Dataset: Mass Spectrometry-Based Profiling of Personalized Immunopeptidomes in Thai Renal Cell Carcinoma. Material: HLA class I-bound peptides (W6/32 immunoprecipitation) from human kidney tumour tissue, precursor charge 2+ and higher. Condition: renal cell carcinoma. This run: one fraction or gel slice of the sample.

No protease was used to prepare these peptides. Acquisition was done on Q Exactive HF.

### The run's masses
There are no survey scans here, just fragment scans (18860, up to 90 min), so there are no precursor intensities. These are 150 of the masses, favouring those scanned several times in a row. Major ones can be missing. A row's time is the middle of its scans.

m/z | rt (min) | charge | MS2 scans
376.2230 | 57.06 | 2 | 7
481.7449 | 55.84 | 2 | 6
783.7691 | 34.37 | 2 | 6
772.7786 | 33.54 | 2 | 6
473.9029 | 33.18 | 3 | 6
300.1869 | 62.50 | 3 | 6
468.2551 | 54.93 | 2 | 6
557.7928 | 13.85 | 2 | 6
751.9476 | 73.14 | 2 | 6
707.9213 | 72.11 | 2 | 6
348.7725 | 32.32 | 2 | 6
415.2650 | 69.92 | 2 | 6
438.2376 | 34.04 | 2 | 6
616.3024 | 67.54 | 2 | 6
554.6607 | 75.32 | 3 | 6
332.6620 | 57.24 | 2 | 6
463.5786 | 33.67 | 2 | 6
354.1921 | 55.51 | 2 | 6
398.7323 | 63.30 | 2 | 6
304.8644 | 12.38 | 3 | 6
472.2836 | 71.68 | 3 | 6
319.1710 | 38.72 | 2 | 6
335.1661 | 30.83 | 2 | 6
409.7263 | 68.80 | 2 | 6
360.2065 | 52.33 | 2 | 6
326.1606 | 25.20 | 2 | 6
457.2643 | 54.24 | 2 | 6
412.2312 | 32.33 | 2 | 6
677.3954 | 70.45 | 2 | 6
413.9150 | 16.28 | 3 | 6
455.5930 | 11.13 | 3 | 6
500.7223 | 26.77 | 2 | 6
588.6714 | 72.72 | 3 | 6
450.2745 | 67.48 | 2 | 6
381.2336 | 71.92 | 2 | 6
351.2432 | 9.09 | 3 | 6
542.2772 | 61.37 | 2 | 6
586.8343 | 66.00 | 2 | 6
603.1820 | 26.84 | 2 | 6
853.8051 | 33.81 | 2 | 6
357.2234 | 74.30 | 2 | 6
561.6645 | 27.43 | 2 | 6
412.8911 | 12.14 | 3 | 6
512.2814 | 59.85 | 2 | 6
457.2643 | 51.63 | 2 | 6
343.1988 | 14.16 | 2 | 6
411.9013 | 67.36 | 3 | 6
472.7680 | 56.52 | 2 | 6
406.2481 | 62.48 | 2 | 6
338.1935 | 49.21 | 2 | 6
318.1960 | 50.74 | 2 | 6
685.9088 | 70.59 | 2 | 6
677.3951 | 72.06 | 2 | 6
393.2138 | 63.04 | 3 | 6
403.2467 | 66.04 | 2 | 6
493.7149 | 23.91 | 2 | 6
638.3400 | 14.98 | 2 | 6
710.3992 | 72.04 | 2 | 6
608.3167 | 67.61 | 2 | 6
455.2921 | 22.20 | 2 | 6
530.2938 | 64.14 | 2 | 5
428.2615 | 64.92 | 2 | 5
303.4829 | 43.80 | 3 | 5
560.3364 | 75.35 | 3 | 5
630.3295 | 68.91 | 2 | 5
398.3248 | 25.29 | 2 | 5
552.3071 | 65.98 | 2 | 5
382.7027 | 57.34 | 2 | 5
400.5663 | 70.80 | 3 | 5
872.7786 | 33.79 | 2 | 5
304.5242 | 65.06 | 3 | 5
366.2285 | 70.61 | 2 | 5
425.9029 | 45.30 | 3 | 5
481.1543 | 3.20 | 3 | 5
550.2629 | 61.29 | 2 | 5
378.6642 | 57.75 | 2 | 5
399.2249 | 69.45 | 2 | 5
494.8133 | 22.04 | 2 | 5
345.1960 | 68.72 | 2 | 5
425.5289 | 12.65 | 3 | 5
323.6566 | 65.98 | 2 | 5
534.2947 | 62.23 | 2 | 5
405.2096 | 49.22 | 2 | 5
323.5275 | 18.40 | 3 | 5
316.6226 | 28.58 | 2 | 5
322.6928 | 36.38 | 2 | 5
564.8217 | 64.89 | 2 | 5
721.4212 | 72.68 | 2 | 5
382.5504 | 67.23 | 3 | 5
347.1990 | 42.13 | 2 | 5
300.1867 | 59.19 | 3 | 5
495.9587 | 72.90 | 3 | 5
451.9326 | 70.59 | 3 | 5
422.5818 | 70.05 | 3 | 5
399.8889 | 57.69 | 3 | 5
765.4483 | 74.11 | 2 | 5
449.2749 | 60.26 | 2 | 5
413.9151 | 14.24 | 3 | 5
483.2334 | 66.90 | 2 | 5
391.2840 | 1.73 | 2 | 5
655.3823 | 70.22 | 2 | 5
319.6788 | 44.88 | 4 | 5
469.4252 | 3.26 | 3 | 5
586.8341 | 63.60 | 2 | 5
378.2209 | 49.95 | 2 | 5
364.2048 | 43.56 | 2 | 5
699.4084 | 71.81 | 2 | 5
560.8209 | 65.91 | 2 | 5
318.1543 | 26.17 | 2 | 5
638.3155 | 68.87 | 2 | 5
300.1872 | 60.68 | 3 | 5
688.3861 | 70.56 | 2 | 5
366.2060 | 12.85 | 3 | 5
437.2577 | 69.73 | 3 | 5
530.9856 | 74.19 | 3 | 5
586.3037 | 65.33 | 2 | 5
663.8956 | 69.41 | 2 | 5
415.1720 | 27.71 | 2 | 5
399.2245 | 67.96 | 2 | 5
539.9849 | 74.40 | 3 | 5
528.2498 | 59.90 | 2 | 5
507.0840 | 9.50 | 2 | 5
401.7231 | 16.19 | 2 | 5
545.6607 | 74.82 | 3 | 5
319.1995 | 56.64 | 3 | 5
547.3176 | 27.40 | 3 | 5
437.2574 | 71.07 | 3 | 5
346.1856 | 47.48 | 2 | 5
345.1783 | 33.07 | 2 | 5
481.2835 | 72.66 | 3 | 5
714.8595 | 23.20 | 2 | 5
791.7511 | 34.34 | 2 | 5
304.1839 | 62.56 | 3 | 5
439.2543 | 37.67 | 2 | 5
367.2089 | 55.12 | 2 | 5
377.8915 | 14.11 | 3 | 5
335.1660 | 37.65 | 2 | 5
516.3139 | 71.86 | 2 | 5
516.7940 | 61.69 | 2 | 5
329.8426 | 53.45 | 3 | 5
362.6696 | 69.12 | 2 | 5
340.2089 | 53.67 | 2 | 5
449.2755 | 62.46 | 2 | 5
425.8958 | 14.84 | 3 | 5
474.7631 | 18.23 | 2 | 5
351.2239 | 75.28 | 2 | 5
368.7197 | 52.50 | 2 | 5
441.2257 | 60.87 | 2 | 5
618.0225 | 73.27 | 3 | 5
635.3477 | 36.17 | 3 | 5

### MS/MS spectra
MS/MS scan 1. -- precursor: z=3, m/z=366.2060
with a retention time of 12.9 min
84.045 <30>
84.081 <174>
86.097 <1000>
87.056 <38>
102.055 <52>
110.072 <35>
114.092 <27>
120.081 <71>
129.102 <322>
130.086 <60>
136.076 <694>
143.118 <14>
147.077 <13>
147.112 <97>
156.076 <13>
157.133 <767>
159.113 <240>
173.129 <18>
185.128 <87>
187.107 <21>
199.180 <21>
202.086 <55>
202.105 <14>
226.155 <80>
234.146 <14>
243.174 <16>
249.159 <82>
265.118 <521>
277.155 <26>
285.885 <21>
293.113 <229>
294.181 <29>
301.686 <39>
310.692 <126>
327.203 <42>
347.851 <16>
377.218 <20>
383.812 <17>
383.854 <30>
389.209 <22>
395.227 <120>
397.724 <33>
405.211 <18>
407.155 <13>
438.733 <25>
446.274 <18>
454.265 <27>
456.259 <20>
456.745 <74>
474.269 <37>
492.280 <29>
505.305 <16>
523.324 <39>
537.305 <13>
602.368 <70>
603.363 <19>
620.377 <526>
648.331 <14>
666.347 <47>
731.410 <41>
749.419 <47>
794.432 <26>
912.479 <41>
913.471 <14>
Peak annotations:
y1 147.112
y2 294.181
y3 395.227
y4 523.324
y5 620.377
y5(2+) 310.692
y6 749.419
y7 912.479
y7(2+) 456.745
b2 185.128
y1-H2O 129.102
y1-NH3 130.086
y2-NH3 277.155
y3-H2O 377.218
y5-H2O 602.368
y5-H2O(2+) 301.686
y6-H2O 731.410
a2 157.133
int. PK 226.155
int. YE-CO 265.118
int. YE 293.113
int. PKT 327.203
int. PKTF 474.269
immonium E-H2O 84.045
immonium K-NH3 84.081
immonium L/I 86.097
immonium E 102.055
immonium F 120.081
immonium Y 136.076
Proposed sequence: AIYEPKTFK - 0.99
From: Large ribosomal subunit protein bL20m (MRPL20, Q9BYC9)

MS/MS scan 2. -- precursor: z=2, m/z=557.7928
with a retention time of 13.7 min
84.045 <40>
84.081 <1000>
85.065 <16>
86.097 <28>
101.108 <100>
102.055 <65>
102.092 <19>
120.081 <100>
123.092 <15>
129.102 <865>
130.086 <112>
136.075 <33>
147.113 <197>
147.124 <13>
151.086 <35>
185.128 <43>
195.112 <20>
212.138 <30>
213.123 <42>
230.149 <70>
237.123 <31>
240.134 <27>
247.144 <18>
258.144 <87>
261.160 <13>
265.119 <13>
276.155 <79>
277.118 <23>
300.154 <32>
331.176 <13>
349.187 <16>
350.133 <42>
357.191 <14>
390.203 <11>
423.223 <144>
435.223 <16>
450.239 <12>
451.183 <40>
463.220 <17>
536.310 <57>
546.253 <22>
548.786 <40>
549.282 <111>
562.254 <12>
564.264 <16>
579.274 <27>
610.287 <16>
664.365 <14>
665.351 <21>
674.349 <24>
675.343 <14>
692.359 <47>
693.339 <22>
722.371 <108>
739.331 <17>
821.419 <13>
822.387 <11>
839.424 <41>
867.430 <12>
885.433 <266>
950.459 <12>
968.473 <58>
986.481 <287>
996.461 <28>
Peak annotations:
y1 147.113
y2 276.155
y3 423.223
y4 536.310
y5 665.351
y6 722.371
y7 885.433
y8 986.481
b2 230.149
b5 579.274
b6 692.359
b7 839.424
b8 968.473
y1-H2O 129.102
y1-NH3 130.086
y2-H2O 258.144
y7-H2O 867.430
b2-H2O 212.138
b2-NH3 213.123
b5-NH3 562.254
b6-H2O 674.349
b7-H2O 821.419
b8-H2O 950.459
a1 101.108
a6 664.365
precursor-H2O(2+) 548.786
precursor-NH3(2+) 549.282
int. TY-CO 237.123
int. IF 261.160
int. TY 265.119
int. FE 277.118
int. GEI 300.154
int. YGE 350.133
int. EIF 390.203
int. TYGE 451.183
int. YGEI 463.220
immonium E-H2O 84.045
immonium K-NH3 84.081
immonium L/I 86.097
immonium E 102.055
immonium F 120.081
immonium Y 136.075
Proposed sequence: KTYGEIFEK - 0.99
From: NADH dehydrogenase [ubiquinone] 1 subunit C2 (NDUFC2, O95298)

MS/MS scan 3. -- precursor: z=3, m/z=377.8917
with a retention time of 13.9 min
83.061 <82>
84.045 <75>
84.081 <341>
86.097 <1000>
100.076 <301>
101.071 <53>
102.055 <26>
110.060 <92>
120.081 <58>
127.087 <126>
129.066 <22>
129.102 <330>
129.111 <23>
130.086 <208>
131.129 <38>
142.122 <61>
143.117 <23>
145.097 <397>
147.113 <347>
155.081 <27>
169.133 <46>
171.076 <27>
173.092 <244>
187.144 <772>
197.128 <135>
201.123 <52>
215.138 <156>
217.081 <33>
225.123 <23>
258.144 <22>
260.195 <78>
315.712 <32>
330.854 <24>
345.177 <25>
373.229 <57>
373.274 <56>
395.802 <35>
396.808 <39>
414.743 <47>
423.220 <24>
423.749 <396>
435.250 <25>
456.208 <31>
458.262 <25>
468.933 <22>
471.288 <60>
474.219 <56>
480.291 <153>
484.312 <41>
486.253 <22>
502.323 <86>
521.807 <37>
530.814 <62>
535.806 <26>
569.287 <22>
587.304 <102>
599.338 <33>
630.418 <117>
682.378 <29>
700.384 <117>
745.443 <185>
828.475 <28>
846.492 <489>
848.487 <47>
Peak annotations:
y1 147.113
y2 260.195
y3(2+) 187.144
y4 502.323
y5 630.418
y5(2+) 315.712
y6 745.443
y6(2+) 373.229
y7 846.492
y7(2+) 423.749
y8(2+) 480.291
y9(2+) 530.814
b2 173.092
y1-H2O 129.102
y1-NH3 130.086
y4-H2O 484.312
y7-H2O 828.475
y7-H2O(2+) 414.743
y8-H2O(2+) 471.288
y9-H2O(2+) 521.807
b2-H2O 155.081
a2 145.097
int. TI-H2O 197.128
int. TI 215.138
int. TD 217.081
int. KE 258.144
int. TDK 345.177
int. ITDK 458.262
int. TDKE 474.219
int. DKEL 486.253
immonium E-H2O 84.045
immonium K-NH3 84.081
immonium L/I 86.097
immonium E 102.055
Proposed sequence: ATITDKELLK - 0.99
From: Ankyrin repeat and KH domain-containing protein 1 (ANKHD1, Q8IWZ3)

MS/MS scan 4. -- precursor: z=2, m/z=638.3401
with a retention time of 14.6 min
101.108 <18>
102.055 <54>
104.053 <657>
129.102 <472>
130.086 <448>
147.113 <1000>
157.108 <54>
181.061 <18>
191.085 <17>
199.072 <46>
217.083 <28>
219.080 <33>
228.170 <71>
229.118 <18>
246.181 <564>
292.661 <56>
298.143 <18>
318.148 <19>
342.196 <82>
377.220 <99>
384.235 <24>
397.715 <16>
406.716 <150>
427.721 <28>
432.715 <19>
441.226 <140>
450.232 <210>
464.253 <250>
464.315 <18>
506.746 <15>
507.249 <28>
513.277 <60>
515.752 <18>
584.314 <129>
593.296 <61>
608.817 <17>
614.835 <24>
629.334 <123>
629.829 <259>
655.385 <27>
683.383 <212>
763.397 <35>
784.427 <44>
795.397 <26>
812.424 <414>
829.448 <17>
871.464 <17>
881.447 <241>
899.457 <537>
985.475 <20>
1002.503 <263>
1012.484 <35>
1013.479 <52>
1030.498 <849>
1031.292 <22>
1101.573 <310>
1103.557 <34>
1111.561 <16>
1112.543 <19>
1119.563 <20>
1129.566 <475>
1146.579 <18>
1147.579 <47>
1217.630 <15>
Peak annotations:
y1 147.113
y2 246.181
y3 377.220
y4 464.253
y5 593.296
y7 763.397
y10 1119.563
b3 384.235
b4 513.277
b5 584.314
b5(2+) 292.661
b6 683.383
b6(2+) 342.196
b7 812.424
b7(2+) 406.716
b8 899.457
b8(2+) 450.232
b9 1030.498
b9(2+) 515.752
b10 1129.566
y1-H2O 129.102
y1-NH3 130.086
y2-H2O 228.170
b7-NH3 795.397
b7-H2O(2+) 397.715
b8-H2O 881.447
b8-H2O(2+) 441.226
b9-H2O 1012.484
b9-NH3 1013.479
b9-H2O(2+) 506.746
b10-H2O 1111.561
b10-NH3 1112.543
a6 655.385
a7 784.427
a8 871.464
a9 1002.503
a10 1101.573
precursor-H2O(2+) 629.334
precursor-NH3(2+) 629.829
int. SM-CO 191.085
int. ES-H2O 199.072
int. ES 217.083
int. SM 219.080
int. VE 229.118
int. SMV 318.148
immonium K 101.108
immonium E 102.055
immonium M 104.053
Proposed sequence: RVQEAVESMVK - 0.99
From: Protein FAM136A (FAM136A, Q96C01)

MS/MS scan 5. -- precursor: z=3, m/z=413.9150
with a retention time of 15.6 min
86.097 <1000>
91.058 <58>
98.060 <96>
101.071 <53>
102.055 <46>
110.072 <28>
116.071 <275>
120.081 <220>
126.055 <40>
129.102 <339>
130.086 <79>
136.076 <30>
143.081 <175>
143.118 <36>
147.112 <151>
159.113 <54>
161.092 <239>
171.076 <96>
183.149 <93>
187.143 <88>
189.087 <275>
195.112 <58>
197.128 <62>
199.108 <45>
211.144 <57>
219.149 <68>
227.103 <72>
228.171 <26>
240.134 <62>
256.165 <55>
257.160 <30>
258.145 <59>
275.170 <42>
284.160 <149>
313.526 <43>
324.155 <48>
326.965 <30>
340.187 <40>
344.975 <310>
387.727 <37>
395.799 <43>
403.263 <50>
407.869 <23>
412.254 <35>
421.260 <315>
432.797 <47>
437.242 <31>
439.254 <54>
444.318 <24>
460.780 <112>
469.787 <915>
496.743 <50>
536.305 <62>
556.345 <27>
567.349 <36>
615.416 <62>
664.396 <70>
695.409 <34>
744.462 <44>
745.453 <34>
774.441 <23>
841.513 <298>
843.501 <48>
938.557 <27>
Peak annotations:
y1 147.112
y2 275.170
y3 403.263
y5 615.416
y6 744.462
y7 841.513
y7(2+) 421.260
y8 938.557
y8(2+) 469.787
y8(3+) 313.526
b2 189.087
y1-H2O 129.102
y1-NH3 130.086
y2-H2O 257.160
y2-NH3 258.145
y7-H2O(2+) 412.254
y8-H2O(2+) 460.780
b2-H2O 171.076
b3-H2O 284.160
a2 161.092
int. IP-CO 183.149
int. PP 195.112
int. PE-CO 199.108
int. IP 211.144
int. PE 227.103
int. VK 228.171
int. PPE 324.155
int. PEL 340.187
int. IPPE 437.242
int. PELV 439.254
int. PPELV 536.305
int. PELVK 567.349
int. PELVKQ 695.409
immonium L/I 86.097
immonium Q 101.071
immonium E 102.055
Proposed sequence: STIPPELVKQK - 0.99
From: Serine/threonine-protein kinase RIO2 (RIOK2, Q9BVS4)

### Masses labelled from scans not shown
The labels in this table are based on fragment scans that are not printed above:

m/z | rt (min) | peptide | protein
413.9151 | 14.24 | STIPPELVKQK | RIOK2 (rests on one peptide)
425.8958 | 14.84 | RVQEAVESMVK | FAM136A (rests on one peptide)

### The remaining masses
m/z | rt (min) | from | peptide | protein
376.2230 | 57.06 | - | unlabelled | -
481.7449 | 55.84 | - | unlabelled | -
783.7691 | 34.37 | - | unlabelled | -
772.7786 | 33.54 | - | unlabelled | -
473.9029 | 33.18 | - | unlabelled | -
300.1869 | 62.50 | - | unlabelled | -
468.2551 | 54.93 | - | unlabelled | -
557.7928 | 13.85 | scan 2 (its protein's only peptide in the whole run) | KTYGEIFEK | NDUFC2 (rests on one peptide)
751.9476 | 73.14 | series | probably a PEG-type polymer or detergent, one of a series with steps of C2H4O | -
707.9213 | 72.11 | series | probably a PEG-type polymer or detergent, one of a series with steps of C2H4O | -
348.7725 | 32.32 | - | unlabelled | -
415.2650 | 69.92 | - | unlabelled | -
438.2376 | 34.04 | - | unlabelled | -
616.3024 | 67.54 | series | probably a PEG-type polymer or detergent, one of a series with steps of C2H4O | -
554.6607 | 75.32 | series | probably a PEG-type polymer or detergent, one of a series with steps of C2H4O | -
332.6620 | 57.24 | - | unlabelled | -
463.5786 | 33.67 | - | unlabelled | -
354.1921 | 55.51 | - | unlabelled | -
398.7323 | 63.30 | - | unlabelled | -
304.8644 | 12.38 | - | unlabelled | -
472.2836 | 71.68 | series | probably a PEG-type polymer or detergent, one of a series with steps of C2H4O | -
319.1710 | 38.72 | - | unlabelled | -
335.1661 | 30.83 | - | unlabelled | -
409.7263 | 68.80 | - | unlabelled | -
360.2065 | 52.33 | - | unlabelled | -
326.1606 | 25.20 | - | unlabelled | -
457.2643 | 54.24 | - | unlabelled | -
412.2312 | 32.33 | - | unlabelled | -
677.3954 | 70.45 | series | probably a PEG-type polymer or detergent, one of a series with steps of C2H4O | -
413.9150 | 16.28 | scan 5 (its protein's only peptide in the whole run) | STIPPELVKQK | RIOK2 (rests on one peptide)
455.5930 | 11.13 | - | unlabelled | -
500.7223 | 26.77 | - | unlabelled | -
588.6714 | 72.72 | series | probably a PEG-type polymer or detergent, one of a series with steps of C2H4O | -
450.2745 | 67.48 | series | probably a PEG-type polymer or detergent, one of a series with steps of C2H4O | -
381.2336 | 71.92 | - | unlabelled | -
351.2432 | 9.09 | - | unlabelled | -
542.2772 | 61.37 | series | probably a PEG-type polymer or detergent, one of a series with steps of C2H4O | -
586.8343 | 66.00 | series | probably a PEG-type polymer or detergent, one of a series with steps of C2H4O | -
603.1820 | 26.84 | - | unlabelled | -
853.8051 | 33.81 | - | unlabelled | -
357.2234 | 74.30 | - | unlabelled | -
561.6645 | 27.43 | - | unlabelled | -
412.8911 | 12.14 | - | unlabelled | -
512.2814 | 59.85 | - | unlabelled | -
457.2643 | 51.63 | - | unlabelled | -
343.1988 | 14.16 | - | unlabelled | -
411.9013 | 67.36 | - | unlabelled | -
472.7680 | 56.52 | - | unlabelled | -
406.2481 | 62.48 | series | probably a PEG-type polymer or detergent, one of a series with steps of C2H4O | -
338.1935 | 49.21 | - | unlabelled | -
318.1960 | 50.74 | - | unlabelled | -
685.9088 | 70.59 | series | probably a PEG-type polymer or detergent, one of a series with steps of C2H4O | -
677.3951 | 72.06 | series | probably a PEG-type polymer or detergent, one of a series with steps of C2H4O | -
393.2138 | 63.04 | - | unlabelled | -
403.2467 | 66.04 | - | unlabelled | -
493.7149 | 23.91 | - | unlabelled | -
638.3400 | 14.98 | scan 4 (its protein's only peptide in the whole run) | RVQEAVESMVK | FAM136A (rests on one peptide)
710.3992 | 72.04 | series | probably a PEG-type polymer or detergent, one of a series with steps of C2H4O | -
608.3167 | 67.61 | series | probably a PEG-type polymer or detergent, one of a series with steps of C2H4O | -
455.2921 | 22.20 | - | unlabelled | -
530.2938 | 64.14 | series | probably a PEG-type polymer or detergent, one of a series with steps of C2H4O | -
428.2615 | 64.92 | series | probably a PEG-type polymer or detergent, one of a series with steps of C2H4O | -
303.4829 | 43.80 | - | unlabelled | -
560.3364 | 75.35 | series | probably a PEG-type polymer or detergent, one of a series with steps of C2H4O | -
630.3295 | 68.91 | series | probably a PEG-type polymer or detergent, one of a series with steps of C2H4O | -
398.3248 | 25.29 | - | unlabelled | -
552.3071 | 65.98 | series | probably a PEG-type polymer or detergent, one of a series with steps of C2H4O | -
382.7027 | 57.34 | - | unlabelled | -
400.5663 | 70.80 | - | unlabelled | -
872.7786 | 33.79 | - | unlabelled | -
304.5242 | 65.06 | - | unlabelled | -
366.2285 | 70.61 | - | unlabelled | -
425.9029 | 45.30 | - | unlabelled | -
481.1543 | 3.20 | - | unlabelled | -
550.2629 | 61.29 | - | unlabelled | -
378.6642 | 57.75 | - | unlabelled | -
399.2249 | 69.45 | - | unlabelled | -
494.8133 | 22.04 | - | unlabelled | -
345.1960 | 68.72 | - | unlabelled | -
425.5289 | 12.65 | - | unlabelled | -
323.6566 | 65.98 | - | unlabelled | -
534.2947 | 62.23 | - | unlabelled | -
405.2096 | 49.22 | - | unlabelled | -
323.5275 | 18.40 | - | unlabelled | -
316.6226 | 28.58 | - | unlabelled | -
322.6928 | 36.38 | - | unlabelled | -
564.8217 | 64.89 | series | probably a PEG-type polymer or detergent, one of a series with steps of C2H4O | -
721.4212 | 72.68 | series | probably a PEG-type polymer or detergent, one of a series with steps of C2H4O | -
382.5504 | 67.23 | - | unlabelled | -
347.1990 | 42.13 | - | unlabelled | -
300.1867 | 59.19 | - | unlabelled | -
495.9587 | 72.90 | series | probably a PEG-type polymer or detergent, one of a series with steps of C2H4O | -
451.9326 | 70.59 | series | probably a PEG-type polymer or detergent, one of a series with steps of C2H4O | -
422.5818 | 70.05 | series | probably a PEG-type polymer or detergent, one of a series with steps of C2H4O | -
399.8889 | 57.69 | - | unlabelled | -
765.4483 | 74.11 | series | probably a PEG-type polymer or detergent, one of a series with steps of C2H4O | -
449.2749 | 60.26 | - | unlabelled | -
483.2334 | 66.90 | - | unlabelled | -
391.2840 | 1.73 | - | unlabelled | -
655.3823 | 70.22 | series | probably a PEG-type polymer or detergent, one of a series with steps of C2H4O | -
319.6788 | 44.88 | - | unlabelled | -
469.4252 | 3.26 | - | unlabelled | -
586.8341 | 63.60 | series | probably a PEG-type polymer or detergent, one of a series with steps of C2H4O | -
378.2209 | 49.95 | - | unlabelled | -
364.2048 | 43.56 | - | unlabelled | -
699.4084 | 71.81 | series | probably a PEG-type polymer or detergent, one of a series with steps of C2H4O | -
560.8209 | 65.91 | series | probably a PEG-type polymer or detergent, one of a series with steps of C2H4O | -
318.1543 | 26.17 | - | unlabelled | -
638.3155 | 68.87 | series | probably a PEG-type polymer or detergent, one of a series with steps of C2H4O | -
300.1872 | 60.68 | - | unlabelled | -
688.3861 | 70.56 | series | probably a PEG-type polymer or detergent, one of a series with steps of C2H4O | -
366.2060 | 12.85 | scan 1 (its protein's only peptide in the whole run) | AIYEPKTFK | MRPL20 (rests on one peptide)
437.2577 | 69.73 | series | probably a PEG-type polymer or detergent, one of a series with steps of C2H4O | -
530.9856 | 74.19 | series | probably a PEG-type polymer or detergent, one of a series with steps of C2H4O | -
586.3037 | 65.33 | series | probably a PEG-type polymer or detergent, one of a series with steps of C2H4O | -
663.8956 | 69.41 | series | probably a PEG-type polymer or detergent, one of a series with steps of C2H4O | -
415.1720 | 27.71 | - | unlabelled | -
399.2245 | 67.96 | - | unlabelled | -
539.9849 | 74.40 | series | probably a PEG-type polymer or detergent, one of a series with steps of C2H4O | -
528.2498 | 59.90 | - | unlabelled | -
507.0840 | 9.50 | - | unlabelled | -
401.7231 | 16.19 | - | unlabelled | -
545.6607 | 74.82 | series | probably a PEG-type polymer or detergent, one of a series with steps of C2H4O | -
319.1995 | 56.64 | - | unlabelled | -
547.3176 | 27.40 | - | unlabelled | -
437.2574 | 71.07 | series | probably a PEG-type polymer or detergent, one of a series with steps of C2H4O | -
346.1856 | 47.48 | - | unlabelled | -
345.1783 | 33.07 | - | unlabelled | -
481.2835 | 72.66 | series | probably a PEG-type polymer or detergent, one of a series with steps of C2H4O | -
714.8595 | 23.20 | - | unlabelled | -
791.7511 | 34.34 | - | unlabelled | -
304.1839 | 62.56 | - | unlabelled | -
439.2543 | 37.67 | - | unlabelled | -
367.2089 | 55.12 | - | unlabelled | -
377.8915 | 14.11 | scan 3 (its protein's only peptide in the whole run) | ATITDKELLK | ANKHD1 (rests on one peptide)
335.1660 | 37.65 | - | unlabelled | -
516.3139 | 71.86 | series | probably a PEG-type polymer or detergent, one of a series with steps of C2H4O | -
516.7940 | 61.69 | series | probably a PEG-type polymer or detergent, one of a series with steps of C2H4O | -
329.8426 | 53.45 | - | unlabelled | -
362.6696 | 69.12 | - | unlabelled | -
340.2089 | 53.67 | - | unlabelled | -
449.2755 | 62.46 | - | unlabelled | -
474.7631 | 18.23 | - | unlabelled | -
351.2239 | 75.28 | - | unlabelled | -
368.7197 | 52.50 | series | probably a PEG-type polymer or detergent, one of a series with steps of C2H4O | -
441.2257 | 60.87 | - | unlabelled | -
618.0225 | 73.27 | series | probably a PEG-type polymer or detergent, one of a series with steps of C2H4O | -
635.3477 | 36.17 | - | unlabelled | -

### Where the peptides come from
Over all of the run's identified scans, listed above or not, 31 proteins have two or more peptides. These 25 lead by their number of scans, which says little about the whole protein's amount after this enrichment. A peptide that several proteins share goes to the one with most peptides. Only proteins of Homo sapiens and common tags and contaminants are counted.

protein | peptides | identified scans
Albumin (ALB, P02769, Bos taurus), a common contaminant | 7 | 14
Prefoldin subunit 5 (PFDN5, Q99471) | 2 | 10
Small ribosomal subunit protein uS14 (RPS29, P62273) | 2 | 7
Dehydrodolichyl diphosphate synthase complex subunit NUS1 (NUS1, Q96E22) | 2 | 7
Plectin (PLEC, Q15149) | 2 | 6
Rab GDP dissociation inhibitor beta (GDI2, P50395) | 2 | 6
General transcription factor II-I (GTF2I, P78347) | 3 | 5
Protein PRRC2C (PRRC2C, Q9Y520) | 2 | 5
Interferon regulatory factor 2-binding protein 2 (IRF2BP2, Q7Z5L9) (or a close relative) | 2 | 5
Phosphoglycerate kinase 1 (PGK1, P00558) | 3 | 4
Major facilitator superfamily domain-containing protein 10 (MFSD10, Q14728) | 2 | 4
Cytoplasmic dynein 1 heavy chain 1 (DYNC1H1, Q14204) | 2 | 4
Solute carrier family 25 member 32 (SLC25A32, Q9H2D1) | 2 | 4
Mitoferrin-1 (SLC25A37, Q9NYZ2) | 2 | 4
SLIT-ROBO Rho GTPase-activating protein 2 (SRGAP2, O75044) (or a close relative) | 2 | 4
Rab GDP dissociation inhibitor alpha (GDI1, P31150) | 2 | 4
Clathrin heavy chain 1 (CLTC, Q00610) | 2 | 4
Pleckstrin homology-like domain family A member 3 (PHLDA3, Q9Y5J5) | 2 | 3
Complement C1q subcomponent subunit B (C1QB, P02746) | 2 | 3
Calcineurin subunit B type 1 (PPP3R1, P63098) | 2 | 3
Lysosome-associated membrane glycoprotein 1 (LAMP1, P11279) (or a close relative) | 2 | 3
Inositol 1,4,5-trisphosphate receptor-interacting protein (ITPRIP, Q8IWB1) | 2 | 3
Microtubule-associated protein 4 (MAP4, P27816) | 2 | 3
BLOC-2 complex member HPS5 (HPS5, Q9UPZ3) | 2 | 3
E3 ubiquitin-protein ligase MYLIP (MYLIP, Q8WY64) | 2 | 3